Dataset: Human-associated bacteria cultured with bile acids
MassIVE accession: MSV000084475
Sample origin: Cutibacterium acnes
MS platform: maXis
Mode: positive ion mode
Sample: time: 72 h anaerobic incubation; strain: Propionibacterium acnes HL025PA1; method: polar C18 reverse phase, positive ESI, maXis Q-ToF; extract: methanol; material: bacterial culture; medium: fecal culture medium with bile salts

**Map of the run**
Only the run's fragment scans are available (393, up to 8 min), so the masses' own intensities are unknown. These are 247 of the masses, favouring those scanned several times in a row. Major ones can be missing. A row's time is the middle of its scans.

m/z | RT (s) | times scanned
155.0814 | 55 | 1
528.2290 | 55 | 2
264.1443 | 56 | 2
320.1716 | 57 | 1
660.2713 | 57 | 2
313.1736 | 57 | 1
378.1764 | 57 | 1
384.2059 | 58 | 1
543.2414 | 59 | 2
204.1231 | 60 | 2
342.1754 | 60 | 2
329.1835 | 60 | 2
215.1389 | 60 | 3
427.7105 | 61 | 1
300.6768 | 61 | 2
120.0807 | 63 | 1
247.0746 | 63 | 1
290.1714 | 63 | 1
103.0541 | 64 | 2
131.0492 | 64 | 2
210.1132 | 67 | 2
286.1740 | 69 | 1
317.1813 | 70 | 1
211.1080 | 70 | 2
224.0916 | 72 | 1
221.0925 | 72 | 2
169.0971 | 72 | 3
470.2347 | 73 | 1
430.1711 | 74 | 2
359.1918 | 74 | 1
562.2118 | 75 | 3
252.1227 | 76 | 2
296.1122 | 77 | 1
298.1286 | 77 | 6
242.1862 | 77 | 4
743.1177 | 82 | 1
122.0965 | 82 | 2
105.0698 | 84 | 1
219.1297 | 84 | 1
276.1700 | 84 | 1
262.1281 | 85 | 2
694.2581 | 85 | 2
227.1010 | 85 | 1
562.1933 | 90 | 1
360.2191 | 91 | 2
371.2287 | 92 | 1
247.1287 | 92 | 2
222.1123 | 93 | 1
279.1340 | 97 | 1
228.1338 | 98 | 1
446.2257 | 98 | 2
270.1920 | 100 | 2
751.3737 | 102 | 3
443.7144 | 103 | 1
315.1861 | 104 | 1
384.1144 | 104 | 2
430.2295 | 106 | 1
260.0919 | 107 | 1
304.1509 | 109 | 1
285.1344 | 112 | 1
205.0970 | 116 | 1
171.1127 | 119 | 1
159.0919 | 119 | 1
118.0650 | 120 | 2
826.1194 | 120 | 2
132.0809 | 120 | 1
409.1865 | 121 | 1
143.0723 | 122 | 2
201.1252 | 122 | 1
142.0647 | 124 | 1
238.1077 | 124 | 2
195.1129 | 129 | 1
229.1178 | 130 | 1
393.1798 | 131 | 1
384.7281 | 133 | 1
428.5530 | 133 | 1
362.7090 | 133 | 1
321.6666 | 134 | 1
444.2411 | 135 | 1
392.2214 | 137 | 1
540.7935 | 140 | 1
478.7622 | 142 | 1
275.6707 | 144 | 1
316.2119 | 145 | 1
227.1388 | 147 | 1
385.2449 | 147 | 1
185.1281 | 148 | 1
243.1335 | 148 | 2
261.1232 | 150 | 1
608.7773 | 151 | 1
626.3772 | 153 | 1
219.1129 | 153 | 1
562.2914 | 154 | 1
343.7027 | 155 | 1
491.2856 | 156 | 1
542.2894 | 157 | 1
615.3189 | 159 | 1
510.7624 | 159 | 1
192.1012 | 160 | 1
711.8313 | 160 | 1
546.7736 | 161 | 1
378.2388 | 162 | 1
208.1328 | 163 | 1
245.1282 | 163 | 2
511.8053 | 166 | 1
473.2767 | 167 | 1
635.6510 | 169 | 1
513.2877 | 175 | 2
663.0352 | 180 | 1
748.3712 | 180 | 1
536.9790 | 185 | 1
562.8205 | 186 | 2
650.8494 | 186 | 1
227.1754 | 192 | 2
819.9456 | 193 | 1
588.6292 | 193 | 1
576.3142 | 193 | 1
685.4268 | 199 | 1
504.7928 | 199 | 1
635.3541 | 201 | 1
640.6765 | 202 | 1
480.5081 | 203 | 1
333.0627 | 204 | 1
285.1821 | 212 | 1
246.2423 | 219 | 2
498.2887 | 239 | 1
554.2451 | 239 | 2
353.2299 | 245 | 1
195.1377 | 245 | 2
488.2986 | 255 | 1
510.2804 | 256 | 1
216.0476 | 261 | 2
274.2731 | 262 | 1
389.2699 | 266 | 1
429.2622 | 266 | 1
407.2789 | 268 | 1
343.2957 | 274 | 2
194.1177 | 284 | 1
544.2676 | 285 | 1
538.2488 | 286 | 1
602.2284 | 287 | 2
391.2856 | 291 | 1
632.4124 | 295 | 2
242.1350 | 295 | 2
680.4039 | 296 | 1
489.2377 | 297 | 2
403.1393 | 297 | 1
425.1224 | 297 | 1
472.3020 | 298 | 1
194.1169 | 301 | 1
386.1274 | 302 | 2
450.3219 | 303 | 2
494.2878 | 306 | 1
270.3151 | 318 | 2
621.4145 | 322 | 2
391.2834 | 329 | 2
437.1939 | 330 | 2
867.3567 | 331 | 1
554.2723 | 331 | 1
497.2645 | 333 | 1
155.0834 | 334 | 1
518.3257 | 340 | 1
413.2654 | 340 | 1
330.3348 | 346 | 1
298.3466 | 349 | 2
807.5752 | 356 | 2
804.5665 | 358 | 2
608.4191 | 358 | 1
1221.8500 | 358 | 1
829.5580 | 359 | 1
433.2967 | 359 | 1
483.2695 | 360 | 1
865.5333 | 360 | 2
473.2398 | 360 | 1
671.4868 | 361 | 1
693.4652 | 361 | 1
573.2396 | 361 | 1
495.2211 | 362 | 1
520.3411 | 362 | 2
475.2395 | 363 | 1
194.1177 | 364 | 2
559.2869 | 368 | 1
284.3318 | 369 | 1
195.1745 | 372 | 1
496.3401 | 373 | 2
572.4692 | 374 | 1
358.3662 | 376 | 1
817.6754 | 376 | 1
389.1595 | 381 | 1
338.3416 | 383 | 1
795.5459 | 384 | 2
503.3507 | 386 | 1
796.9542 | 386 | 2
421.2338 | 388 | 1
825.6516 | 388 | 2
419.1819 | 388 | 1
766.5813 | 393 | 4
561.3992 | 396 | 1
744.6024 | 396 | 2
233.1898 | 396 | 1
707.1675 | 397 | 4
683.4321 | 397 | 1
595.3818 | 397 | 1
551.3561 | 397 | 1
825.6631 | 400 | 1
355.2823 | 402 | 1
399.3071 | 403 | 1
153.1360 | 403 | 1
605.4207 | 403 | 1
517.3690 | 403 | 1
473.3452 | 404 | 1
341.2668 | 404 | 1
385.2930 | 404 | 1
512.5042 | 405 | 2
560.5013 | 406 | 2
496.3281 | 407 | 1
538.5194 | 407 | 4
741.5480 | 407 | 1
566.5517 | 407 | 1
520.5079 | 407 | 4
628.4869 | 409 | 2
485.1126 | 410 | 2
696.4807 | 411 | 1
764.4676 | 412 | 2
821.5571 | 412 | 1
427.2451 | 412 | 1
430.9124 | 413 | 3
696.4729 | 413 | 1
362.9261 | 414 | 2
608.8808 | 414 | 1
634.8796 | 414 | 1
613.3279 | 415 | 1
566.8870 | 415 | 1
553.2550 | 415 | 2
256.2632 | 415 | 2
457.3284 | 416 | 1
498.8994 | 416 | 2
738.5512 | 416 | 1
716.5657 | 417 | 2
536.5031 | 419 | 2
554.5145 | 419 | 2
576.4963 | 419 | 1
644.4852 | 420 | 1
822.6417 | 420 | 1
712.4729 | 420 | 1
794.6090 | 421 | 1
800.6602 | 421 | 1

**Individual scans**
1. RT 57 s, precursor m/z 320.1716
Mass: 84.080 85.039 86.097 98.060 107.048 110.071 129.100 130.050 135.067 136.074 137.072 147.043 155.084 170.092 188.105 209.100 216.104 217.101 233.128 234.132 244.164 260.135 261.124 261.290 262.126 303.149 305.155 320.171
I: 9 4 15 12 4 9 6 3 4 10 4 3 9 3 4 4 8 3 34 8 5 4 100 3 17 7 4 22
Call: [M+H]+ of C15H21N5O3; a weak lead is N=C(N)NCCCC1NC(=O)C(Cc2ccc(O)cc2)NC1=O or something close to it. Confidence 0.64.
Assigned peaks: 320.171 C15H22N5O3+ (precursor) | 261.124 C14H17N2O3+ | 233.128 C13H17N2O2+ | 135.067 C6H7N4+ | 110.071 C5H8N3+ | 98.060 C5H8NO+ | 86.097 C5H12N+ | 85.039 C3H5N2O+ | 84.080 C5H10N+

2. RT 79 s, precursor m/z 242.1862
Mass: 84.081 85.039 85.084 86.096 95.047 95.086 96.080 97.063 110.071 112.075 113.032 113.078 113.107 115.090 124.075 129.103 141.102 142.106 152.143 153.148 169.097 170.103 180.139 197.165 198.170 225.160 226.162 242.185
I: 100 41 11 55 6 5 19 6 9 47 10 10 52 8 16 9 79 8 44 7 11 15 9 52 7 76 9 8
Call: C12H24N3O2+; most likely C12H23N3O2 as [M+H]+. No structure assigned. Confidence 0.85.
Assigned peaks: 242.185 C12H24N3O2+ (precursor) | 225.160 C12H21N2O2+ | 197.165 C11H21N2O+ | 180.139 C11H18NO+ | 169.097 C8H13N2O2+ | 152.143 C10H18N+ | 141.102 C7H13N2O+ | 129.103 C6H13N2O+ | 124.075 C7H10NO+ | 113.107 C6H13N2+ | 112.075 C6H10NO+ | 110.071 C5H8N3+ | 96.080 C6H10N+ | 95.086 C7H11+ | 86.096 C5H12N+ | 85.039 C3H5N2O+ | 84.081 C5H10N+
Chance of each structure for C12H23N3O2 [M+H]+: 3-(4-aminobutyl)-6-(2-methylpropyl)piperazine-2,5-dione, CC(C)CC1NC(=O)C(CCCCN)NC1=O: 0.27 | 3-(4-aminobutyl)-6-[(2S)-butan-2-yl]piperazine-2,5-dione, CCC(C)C1NC(=O)C(CCCCN)NC1=O (in silico): 0.08 | something else: 0.65

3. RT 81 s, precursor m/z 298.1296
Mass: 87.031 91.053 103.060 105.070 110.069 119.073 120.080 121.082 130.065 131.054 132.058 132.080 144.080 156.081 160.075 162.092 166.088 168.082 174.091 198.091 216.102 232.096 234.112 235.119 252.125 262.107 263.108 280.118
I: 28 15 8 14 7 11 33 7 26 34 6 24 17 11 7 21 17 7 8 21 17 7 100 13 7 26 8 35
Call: C14H20NO6+; most likely C14H19NO6 as [M+H]+. No structure assigned. Confidence 0.96.
Assigned peaks: 280.118 C14H18NO5+ | 262.107 C14H16NO4+ | 235.119 C13H17NO3+• | 234.112 C13H16NO3+ | 232.096 C13H14NO3+ | 216.102 C13H14NO2+ | 198.091 C13H12NO+ | 174.091 C11H12NO+ | 162.092 C10H12NO+ | 160.075 C10H10NO+ | 156.081 C11H10N+ | 132.080 C9H10N+ | 130.065 C9H8N+ | 120.080 C8H10N+ | 119.073 C8H9N+• | 105.070 C8H9+ | 91.053 C7H7+
Chance of each structure for C14H19NO6 [M+H]+: O=C(O)C(Cc1ccccc1)NCC1(O)OCC(O)C1O: 0.28 | O=CC(NC(Cc1ccccc1)C(=O)O)C(O)C(O)CO (in silico): 0.05 | O=C(O)C(Cc1ccccc1)N=CC(O)C(O)C(O)CO (in silico): 0.03 | something else: 0.64

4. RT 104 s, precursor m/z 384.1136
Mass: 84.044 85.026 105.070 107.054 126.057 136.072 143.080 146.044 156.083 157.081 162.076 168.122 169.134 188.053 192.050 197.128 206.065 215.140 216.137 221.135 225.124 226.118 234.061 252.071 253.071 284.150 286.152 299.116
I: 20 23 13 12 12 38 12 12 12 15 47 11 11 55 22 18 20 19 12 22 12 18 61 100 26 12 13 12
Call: Likely S-N6-succinyladenosine, O=C(O)CC(Nc1ncnc2c1ncn2C1OC(CO)C(O)C1O)C(=O)O or a close isomer (C14H17N5O8, [M+H]+). Confidence 0.74.
Assigned peaks: 252.071 C8H14NO8+ | 226.118 C10H16N3O3+ | 225.124 C11H17N2O3+ | 216.137 C12H16N4+• | 206.065 C7H12NO6+ | 192.050 C6H10NO6+ | 188.053 C5H8N4O4+• | 162.076 C6H12NO4+ | 146.044 C5H8NO4+ | 136.072 C3H10N3O3+ | 105.070 C8H9+ | 84.044 C4H6NO+
Chance of each structure for C14H17N5O8 [M+H]+: S-N6-succinyladenosine, O=C(O)CC(Nc1ncnc2c1ncn2C1OC(CO)C(O)C1O)C(=O)O: 0.45 | something else: 0.55

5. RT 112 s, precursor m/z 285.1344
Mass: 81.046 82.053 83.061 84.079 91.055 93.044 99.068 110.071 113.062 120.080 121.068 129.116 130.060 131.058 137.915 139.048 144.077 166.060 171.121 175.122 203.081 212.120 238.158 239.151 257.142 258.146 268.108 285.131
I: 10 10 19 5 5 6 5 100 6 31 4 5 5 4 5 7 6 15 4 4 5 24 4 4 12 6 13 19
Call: [M+H]+ of C15H16N4O2; a weak lead is CYCLO(-HIS-PHE), O=C1NC(Cc2cnc[nH]2)C(=O)NC1Cc1ccccc1 or something close to it. Confidence 0.67.
Assigned peaks: 268.108 C15H14N3O2+ | 203.081 C11H11N2O2+ | 166.060 C7H8N3O2+ | 144.077 C5H10N3O2+ | 120.080 C8H10N+ | 110.071 C5H8N3+ | 93.044 C5H5N2+ | 91.055 C7H7+ | 83.061 C4H7N2+

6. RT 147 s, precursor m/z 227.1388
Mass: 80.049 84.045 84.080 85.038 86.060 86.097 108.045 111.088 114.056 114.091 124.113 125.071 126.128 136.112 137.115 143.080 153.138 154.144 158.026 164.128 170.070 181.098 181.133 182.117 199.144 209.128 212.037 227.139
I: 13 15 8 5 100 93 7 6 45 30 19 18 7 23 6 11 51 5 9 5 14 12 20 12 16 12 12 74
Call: C11H18N2O3, [M+H]+: cyclo(L-Leu-L-4-Hyp) or an isomer (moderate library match). CC(C)CC1NC(=O)C2CC(O)CN2C1=O.
Assigned peaks: 199.144 C10H19N2O2+ | 182.117 C10H16NO2+ | 181.133 C10H17N2O+ | 153.138 C9H17N2+ | 136.112 C9H14N+ | 124.113 C8H14N+ | 114.091 C6H12NO+ | 86.097 C5H12N+ | 86.060 C4H8NO+ | 80.049 C5H6N+

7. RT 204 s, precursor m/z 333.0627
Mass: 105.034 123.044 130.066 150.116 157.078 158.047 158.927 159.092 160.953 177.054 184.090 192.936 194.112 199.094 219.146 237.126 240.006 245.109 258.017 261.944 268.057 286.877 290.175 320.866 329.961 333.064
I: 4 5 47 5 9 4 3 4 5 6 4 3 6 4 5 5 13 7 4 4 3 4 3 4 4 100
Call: Likely Sulfadimethoxine, COc1cc(NS(=O)(=O)c2ccc(N)cc2)nc(OC)n1 or a close isomer (C12H14N4O4S, [M+Na]+). Another ion of the same compound would help confirm this. Confidence 0.81.
Assigned peaks: 333.064 C12H14N4NaO4S+ (precursor) | 240.006 C6H7N3NaO4S+ | 177.054 C10H9O3+ | 159.092 C10H11N2+ | 150.116 C9H14N2+• | 130.066 C9H8N+ | 123.044 C7H7O2+ | 105.034 C7H5O+

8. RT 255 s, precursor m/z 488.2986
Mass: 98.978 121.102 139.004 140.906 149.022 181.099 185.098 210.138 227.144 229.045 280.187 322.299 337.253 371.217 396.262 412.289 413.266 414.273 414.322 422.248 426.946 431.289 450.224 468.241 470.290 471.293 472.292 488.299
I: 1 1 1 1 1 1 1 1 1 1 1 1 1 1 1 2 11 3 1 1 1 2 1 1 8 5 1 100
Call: Likely glycocholic acid, CC(CCC(=O)NCC(=O)O)C1CCC2C3C(O)CC4CC(O)CCC4(C)C3CC(O)C12C or a close isomer (C26H43NO6, [M+Na]+). Confidence 0.75.
Assigned peaks: 488.299 C26H43NNaO6+ (precursor) | 471.293 C26H42NNaO5+• | 470.290 C26H41NNaO5+ | 414.273 C24H39NaO4+• | 413.266 C24H38NaO4+ | 396.262 C24H37NaO3+• | 371.217 C21H32NaO4+ | 337.253 C24H33O+ | 280.187 C14H27NNaO3+ | 227.144 C16H19O+ | 149.022 C6H6NaO3+
Chance of each structure for C26H43NO6 [M+Na]+: glycocholic acid, CC(CCC(=O)NCC(=O)O)C1CCC2C3C(O)CC4CC(O)CCC4(C)C3CC(O)C12C: 0.36 | CC(CCC(=O)NCC(=O)O)C1CCC2C3CC(O)C4CC(O)CCC4(C)C3CC(O)C12C: 0.11 | CC(CCC(=O)NCC(=O)O)C1CCC2C3(O)CCC4CC(O)CCC4(C)C3CC(O)C12C: 0.05 | something else: 0.48

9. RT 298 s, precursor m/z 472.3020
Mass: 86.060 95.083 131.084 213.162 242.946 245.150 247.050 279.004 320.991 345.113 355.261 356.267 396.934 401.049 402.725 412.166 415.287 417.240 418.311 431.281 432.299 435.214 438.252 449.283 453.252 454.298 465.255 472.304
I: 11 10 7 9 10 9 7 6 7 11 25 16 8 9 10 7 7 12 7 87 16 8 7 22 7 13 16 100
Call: Likely glycodeoxycholic acid, CC(CCC(=O)NCC(=O)O)C1CCC2C3CCC4CC(O)CCC4(C)C3CC(O)C12C or a close isomer (C26H43NO5, [M+Na]+). A better scan would help confirm this. Confidence 0.78.
Assigned peaks: 472.304 C26H43NNaO5+ (precursor) | 431.281 C26H39O5+ | 356.267 C22H37NaO2+• | 86.060 C4H8NO+
Chance of each structure for C26H43NO5 [M+Na]+: glycodeoxycholic acid, CC(CCC(=O)NCC(=O)O)C1CCC2C3CCC4CC(O)CCC4(C)C3CC(O)C12C: 0.28 | Glycohyodeoxycholic acid, CC(CCC(=O)NCC(=O)O)C1CCC2C3CC(O)C4CC(O)CCC4(C)C3CCC12C: 0.04 | CC(CCC(=O)O)C1CCC2C3CCC4CC(OC(=O)CN)CCC4(C)C3CC(O)C12C: 0.04 | something else: 0.64

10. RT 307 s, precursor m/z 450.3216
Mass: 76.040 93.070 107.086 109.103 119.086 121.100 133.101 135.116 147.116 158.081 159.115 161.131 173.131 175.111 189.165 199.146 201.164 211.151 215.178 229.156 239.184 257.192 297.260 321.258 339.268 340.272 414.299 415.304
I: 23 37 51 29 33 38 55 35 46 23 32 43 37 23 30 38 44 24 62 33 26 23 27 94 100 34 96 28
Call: Comes out with scan 9, and together they fit one molecule, C26H43NO5, as [M+Na]+ there and [M+H]+ here. Without that clue: [M+H]+ of C26H43NO5. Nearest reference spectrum Glycoursodeoxycholic acid, CC(CCC(O)=NCC(=O)O)C1CCC2C3C(O)CC4CC(O)CCC4(C)C3CCC12C; the fit is partial, so an isomer is as likely. The spectrum does not separate it from glycodeoxycholic acid (CC(CCC(=O)NCC(=O)O)C1CCC2C3CCC4CC(O)CCC4(C)C3CC(O)C12C).
Assigned peaks: 414.299 C26H40NO3+ | 339.268 C24H35O+ | 321.258 C24H33+ | 201.164 C15H21+ | 189.165 C14H21+ | 175.111 C12H15O+ | 158.081 C7H12NO3+ | 135.116 C10H15+ | 133.101 C10H13+ | 121.100 C9H13+ | 119.086 C9H11+ | 107.086 C8H11+ | 93.070 C7H9+ | 76.040 C2H6NO2+

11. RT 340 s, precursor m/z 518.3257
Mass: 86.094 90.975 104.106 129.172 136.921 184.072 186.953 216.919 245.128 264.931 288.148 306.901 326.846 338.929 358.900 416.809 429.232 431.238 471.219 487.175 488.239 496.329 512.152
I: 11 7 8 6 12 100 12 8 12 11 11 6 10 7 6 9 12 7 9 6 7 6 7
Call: LPC 18:3, C26H48NO7P, [M+H]+; lysophosphatidylcholine by its class-specific fragments.
Assigned peaks: 184.072 C5H15NO4P+

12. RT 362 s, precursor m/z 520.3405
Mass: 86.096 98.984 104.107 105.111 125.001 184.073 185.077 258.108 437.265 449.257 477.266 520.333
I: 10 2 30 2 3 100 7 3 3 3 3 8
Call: [M+H]+ of LPC 18:2, C26H50NO7P (rule-based lipid annotation).
Assigned peaks: 184.073 C5H15NO4P+ | 104.107 C5H14NO+ | 86.096 C5H12N+

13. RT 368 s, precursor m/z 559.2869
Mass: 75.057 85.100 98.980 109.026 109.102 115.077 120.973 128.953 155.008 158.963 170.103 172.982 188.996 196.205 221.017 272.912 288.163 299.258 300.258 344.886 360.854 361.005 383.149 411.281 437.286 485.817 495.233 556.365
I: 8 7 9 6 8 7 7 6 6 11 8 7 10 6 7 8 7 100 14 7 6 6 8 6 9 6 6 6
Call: A weak lead: LPI 15:0, C24H47O12P, [M+H]+. A better scan would help confirm this. Confidence 0.54.
Assigned peaks: 495.233 C22H40O10P+ | 299.258 C18H35O3+ | 109.102 C8H13+

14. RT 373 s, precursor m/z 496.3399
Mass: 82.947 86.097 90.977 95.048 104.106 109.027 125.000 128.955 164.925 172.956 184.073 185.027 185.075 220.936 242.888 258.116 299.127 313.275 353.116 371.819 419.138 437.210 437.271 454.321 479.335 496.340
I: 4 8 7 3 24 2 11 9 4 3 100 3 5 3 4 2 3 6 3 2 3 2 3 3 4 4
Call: Lipid: LPC 16:0 (C24H50NO7P, [M+H]+).
Assigned peaks: 496.340 C24H51NO7P+ (precursor) | 313.275 C19H37O3+ | 184.073 C5H15NO4P+ | 125.000 C2H6O4P+ | 104.106 C5H14NO+ | 86.097 C5H12N+

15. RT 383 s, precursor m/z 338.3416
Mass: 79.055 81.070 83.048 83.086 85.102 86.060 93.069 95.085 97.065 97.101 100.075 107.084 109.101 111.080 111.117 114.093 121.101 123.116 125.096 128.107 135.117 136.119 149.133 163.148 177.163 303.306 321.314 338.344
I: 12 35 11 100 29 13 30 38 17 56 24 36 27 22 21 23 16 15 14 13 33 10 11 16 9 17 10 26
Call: [M+H]+ of C22H43NO. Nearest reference: FA 22:1 amide; the fit is partial.
Assigned peaks: 338.344 C22H44NO+ (precursor) | 321.314 C22H41O+ | 303.306 C22H39+ | 177.163 C13H21+ | 163.148 C12H19+ | 149.133 C11H17+ | 135.117 C10H15+ | 128.107 C7H14NO+ | 125.096 C8H13O+ | 121.101 C9H13+ | 111.117 C8H15+ | 111.080 C7H11O+ | 109.101 C8H13+ | 100.075 C5H10NO+ | 97.101 C7H13+ | 97.065 C6H9O+ | 95.085 C7H11+ | 93.069 C7H9+ | 86.060 C4H8NO+ | 85.102 C6H13+ | 83.086 C6H11+ | 81.070 C6H9+

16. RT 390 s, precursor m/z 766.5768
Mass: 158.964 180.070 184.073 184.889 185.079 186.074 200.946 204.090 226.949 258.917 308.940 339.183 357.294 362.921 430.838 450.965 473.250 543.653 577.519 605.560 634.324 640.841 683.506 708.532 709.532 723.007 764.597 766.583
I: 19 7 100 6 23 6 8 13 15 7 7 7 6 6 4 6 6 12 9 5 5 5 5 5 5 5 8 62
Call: Lipid: PC O-36:5 (C44H80NO7P, [M+H]+).
Assigned peaks: 766.583 C44H81NO7P+ (precursor) | 708.532 C41H75NO6P+ | 577.519 C37H69O4+ | 184.073 C5H15NO4P+

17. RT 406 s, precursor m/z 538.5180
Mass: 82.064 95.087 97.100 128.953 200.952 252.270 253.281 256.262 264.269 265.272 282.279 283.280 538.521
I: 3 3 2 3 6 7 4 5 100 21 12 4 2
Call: [M+H]+ of Cer 18:1;O2/16:0, C34H67NO3 (rule-based lipid annotation).
Assigned peaks: 538.521 C34H68NO3+ (precursor) | 282.279 C18H36NO+ | 264.269 C18H34N+

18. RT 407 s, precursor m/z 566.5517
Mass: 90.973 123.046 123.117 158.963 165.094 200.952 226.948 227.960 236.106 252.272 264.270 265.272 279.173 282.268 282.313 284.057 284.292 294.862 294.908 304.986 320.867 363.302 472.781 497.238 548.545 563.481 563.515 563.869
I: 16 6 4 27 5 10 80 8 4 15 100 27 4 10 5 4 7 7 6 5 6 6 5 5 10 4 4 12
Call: Probably Cer 36:1;O2, C36H71NO3, as [M+H]+. Much of the strong signal is not assigned to this ion.

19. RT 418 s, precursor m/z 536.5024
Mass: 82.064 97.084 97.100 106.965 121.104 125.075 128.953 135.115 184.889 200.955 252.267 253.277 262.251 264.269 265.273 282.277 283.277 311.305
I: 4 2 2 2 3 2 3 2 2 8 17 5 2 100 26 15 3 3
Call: ceramide; Cer 18:1;O2/16:1; C34H65NO3; [M+H]+.
Assigned peaks: 264.269 C18H34N+

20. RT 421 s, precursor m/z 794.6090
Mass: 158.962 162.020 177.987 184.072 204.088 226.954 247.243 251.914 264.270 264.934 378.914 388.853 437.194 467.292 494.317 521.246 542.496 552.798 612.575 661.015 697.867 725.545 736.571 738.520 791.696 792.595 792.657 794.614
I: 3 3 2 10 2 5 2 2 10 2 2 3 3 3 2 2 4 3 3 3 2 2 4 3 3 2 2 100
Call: ether phosphatidylcholine; PC O-38:5; C46H84NO7P; [M+H]+. Only the total of carbons and double bonds is known.
Assigned peaks: 794.614 C46H85NO7P+ (precursor) | 725.545 C42H78O7P+ | 542.496 C36H64NO2+ | 494.317 C28H47O5P+• | 467.292 C26H44O5P+ | 264.270 C18H34N+ | 247.243 C18H31+ | 184.072 C5H15NO4P+

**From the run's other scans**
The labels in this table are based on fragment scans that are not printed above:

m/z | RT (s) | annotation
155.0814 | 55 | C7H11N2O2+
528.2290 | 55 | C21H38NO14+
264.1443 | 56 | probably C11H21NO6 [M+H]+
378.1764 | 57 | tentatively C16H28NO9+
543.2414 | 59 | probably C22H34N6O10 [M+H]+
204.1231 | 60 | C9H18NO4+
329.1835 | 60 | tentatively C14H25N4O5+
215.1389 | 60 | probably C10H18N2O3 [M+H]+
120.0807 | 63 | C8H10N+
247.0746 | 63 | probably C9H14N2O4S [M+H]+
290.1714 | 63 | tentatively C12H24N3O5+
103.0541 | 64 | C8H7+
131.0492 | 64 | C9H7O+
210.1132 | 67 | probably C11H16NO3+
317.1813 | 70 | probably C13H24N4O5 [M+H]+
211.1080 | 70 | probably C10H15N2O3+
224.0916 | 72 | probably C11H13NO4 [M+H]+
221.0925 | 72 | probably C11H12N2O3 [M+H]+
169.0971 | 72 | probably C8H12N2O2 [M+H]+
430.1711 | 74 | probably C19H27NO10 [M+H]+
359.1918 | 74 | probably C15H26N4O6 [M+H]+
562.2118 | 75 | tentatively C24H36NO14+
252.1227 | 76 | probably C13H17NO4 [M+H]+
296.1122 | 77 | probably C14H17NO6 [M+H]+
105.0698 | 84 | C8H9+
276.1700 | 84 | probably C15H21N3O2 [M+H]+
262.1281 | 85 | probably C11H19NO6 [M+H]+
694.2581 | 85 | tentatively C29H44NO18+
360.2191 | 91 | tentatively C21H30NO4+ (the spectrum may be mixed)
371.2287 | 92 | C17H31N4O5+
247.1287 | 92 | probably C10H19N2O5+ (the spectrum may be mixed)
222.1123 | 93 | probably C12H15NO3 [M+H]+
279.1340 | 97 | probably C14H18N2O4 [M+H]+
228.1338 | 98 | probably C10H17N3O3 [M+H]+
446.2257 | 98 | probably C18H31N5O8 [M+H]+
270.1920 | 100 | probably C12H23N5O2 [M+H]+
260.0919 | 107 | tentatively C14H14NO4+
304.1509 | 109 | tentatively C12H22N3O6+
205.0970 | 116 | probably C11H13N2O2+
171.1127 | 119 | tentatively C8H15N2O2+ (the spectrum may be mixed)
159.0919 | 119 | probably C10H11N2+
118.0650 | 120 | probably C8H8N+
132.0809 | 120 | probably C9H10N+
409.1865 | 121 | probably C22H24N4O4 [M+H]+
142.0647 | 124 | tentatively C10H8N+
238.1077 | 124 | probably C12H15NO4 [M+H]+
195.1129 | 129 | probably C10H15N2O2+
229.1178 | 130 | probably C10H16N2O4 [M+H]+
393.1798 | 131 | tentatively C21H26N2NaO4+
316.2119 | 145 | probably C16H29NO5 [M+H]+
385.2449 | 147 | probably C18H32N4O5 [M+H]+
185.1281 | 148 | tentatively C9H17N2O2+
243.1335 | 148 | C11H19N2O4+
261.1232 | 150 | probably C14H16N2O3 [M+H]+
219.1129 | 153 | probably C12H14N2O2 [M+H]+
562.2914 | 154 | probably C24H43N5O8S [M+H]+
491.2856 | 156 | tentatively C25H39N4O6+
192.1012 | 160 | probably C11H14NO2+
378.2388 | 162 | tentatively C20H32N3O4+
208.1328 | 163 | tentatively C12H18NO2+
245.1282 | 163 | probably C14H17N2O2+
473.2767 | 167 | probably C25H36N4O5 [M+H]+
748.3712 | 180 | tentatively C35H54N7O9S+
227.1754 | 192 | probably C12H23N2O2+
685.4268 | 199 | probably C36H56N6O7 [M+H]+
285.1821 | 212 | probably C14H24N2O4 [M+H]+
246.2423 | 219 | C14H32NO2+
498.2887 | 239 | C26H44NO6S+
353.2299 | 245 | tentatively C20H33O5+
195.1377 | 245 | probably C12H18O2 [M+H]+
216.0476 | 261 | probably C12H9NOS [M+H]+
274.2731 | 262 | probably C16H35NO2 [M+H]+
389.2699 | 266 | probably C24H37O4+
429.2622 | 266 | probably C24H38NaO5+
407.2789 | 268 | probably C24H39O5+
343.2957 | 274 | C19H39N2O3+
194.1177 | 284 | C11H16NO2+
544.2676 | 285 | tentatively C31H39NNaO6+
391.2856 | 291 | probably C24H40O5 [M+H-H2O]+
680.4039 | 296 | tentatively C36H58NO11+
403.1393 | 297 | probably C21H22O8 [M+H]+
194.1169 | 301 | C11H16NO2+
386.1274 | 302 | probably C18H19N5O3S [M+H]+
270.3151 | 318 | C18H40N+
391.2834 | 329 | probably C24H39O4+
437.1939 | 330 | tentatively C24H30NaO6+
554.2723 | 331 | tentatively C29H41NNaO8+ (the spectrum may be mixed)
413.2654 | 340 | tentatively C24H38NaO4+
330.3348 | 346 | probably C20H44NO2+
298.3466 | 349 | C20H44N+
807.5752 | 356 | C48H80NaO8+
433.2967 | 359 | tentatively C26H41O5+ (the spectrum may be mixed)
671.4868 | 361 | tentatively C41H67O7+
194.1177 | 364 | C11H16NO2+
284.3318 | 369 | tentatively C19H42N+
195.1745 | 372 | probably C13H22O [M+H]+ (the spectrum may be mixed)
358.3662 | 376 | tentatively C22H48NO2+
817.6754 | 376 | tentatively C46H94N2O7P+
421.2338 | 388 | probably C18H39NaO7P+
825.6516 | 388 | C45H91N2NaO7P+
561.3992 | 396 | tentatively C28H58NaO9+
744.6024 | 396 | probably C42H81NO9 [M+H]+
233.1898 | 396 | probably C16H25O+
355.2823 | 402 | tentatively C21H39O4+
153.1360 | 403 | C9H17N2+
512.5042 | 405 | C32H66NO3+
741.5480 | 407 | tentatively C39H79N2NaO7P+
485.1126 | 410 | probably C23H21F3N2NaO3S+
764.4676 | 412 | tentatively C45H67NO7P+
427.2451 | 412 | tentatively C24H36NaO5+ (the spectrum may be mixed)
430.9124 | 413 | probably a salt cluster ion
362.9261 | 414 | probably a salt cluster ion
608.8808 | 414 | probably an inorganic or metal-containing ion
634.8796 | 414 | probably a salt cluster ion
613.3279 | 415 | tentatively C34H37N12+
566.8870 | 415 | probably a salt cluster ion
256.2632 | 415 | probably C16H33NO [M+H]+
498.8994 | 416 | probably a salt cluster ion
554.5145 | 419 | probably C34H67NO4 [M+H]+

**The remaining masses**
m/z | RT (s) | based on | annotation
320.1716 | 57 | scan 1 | tentatively N=C(N)NCCCC1NC(=O)C(Cc2ccc(O)cc2)NC1=O or an isomer, C15H21N5O3 [M+H]+
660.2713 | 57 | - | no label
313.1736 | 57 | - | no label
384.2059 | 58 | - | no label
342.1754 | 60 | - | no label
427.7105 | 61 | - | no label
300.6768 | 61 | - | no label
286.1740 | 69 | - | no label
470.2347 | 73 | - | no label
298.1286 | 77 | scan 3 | probably C14H19NO6 [M+H]+
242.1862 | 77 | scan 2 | probably C12H23N3O2 [M+H]+
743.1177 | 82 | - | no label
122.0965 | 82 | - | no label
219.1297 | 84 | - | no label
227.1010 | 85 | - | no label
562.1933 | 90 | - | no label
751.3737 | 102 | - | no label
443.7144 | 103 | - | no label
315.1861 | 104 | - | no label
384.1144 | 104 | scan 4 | likely S-N6-succinyladenosine or an isomer, C14H17N5O8 [M+H]+
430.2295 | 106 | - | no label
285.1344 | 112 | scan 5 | tentatively CYCLO(-HIS-PHE) or an isomer, C15H16N4O2 [M+H]+
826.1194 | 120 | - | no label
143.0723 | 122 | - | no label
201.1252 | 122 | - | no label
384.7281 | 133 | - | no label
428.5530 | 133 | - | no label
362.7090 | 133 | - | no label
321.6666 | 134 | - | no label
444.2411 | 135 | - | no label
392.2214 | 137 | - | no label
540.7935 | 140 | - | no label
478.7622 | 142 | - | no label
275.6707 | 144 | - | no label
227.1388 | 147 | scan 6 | tentatively cyclo(L-Leu-L-4-Hyp) or an isomer, C11H18N2O3 [M+H]+
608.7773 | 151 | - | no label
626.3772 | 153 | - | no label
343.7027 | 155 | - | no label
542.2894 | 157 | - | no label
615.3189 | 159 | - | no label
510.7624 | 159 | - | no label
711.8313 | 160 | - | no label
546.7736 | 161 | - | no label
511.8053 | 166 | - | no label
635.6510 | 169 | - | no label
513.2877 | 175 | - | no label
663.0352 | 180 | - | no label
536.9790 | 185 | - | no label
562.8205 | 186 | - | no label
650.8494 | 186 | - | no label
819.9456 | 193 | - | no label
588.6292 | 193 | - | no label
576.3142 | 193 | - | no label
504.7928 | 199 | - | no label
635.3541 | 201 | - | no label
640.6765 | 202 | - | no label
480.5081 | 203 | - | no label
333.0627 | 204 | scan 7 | likely Sulfadimethoxine or an isomer, C12H14N4O4S [M+Na]+, often an added standard
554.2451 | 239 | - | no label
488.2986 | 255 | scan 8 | likely glycocholic acid or an isomer, C26H43NO6 [M+Na]+
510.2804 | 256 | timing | probably [M+2Na-H]+ of the molecule that gives 488.2986 (likely glycocholic acid or an isomer)
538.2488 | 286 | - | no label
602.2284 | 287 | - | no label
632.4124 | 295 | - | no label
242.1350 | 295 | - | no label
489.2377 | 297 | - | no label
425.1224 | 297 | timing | probably [M+Na]+ of the molecule that gives 403.1393 (C21H22O8)
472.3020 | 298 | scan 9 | likely glycodeoxycholic acid or an isomer, C26H43NO5 [M+Na]+
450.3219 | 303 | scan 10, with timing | tentatively Glycoursodeoxycholic acid or an isomer, C26H43NO5 [M+H]+, though it may just be [M+H]+ of the molecule that gives 472.3020 (likely glycodeoxycholic acid or an isomer)
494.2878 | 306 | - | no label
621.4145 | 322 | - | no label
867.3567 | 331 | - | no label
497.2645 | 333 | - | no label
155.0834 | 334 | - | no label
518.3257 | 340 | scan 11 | LPC 18:3, C26H48NO7P [M+H]+
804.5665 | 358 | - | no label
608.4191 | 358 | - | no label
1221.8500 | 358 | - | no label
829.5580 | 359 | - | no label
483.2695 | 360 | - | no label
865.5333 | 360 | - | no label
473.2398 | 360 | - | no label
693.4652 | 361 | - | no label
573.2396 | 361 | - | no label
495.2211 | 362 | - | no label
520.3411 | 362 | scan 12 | LPC 18:2, C26H50NO7P [M+H]+
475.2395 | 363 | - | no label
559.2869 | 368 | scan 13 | tentatively LPI 15:0, C24H47O12P [M+H]+
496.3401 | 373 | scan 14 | LPC 16:0, C24H50NO7P [M+H]+
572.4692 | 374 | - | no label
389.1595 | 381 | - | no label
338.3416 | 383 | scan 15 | tentatively FA 22:1 amide or an isomer, C22H43NO [M+H]+, usually a lab contaminant
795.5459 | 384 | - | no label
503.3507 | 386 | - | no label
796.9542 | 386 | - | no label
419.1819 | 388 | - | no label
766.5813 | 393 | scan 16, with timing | PC O-36:5, C44H80NO7P [M+H]+, though it may just be [M+Na]+ of the molecule that gives 744.6024 (C42H81NO9)
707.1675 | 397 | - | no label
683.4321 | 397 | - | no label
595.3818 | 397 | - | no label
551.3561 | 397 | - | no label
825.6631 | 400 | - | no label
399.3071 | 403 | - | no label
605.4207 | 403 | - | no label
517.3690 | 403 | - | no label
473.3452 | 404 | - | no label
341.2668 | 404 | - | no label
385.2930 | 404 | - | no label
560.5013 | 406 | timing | probably [M+Na]+ of the molecule that gives 538.5194 (Cer 18:1;O2/16:0)
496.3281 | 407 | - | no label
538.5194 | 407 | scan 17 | Cer 18:1;O2/16:0, C34H67NO3 [M+H]+
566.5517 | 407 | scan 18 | likely Cer 36:1;O2, C36H71NO3 [M+H]+ (the spectrum may be mixed)
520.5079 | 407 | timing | probably [M+H-H2O]+ of the molecule that gives 538.5194 (Cer 18:1;O2/16:0)
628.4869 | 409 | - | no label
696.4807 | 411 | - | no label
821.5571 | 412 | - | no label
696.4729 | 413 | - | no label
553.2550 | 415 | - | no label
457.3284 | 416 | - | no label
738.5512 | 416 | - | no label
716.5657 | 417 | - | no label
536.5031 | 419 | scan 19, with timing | Cer 18:1;O2/16:1, C34H65NO3 [M+H]+, though it may just be [M+H-H2O]+ of the molecule that gives 554.5145 (C34H67NO4)
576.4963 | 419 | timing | probably [M+Na]+ of the molecule that gives 554.5145 (C34H67NO4)
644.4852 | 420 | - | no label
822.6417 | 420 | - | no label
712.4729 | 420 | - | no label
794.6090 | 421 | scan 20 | PC O-38:5, C46H84NO7P [M+H]+
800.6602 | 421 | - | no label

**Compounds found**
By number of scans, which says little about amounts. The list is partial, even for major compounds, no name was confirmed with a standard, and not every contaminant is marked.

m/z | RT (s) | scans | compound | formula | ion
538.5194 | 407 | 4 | Cer 18:1;O2/16:0 | C34H67NO3 | [M+H]+
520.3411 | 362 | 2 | LPC 18:2 | C26H50NO7P | [M+H]+
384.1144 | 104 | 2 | likely S-N6-succinyladenosine or an isomer | C14H17N5O8 | [M+H]+
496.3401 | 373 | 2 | LPC 16:0 | C24H50NO7P | [M+H]+
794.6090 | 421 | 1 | PC O-38:5 | C46H84NO7P | [M+H]+
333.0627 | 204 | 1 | likely Sulfadimethoxine or an isomer, often an added standard | C12H14N4O4S | [M+Na]+
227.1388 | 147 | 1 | tentatively cyclo(L-Leu-L-4-Hyp) or an isomer | C11H18N2O3 | [M+H]+
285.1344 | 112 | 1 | tentatively CYCLO(-HIS-PHE) or an isomer | C15H16N4O2 | [M+H]+
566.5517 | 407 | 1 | likely Cer 36:1;O2 (the spectrum may be mixed) | C36H71NO3 | [M+H]+
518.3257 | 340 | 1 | LPC 18:3 | C26H48NO7P | [M+H]+
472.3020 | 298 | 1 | likely glycodeoxycholic acid or an isomer | C26H43NO5 | [M+Na]+
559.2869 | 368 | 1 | tentatively LPI 15:0 | C24H47O12P | [M+H]+
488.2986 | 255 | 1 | likely glycocholic acid or an isomer | C26H43NO6 | [M+Na]+
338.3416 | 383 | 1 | tentatively FA 22:1 amide or an isomer, usually a lab contaminant | C22H43NO | [M+H]+
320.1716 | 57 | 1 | tentatively N=C(N)NCCCC1NC(=O)C(Cc2ccc(O)cc2)NC1=O or an isomer | C15H21N5O3 | [M+H]+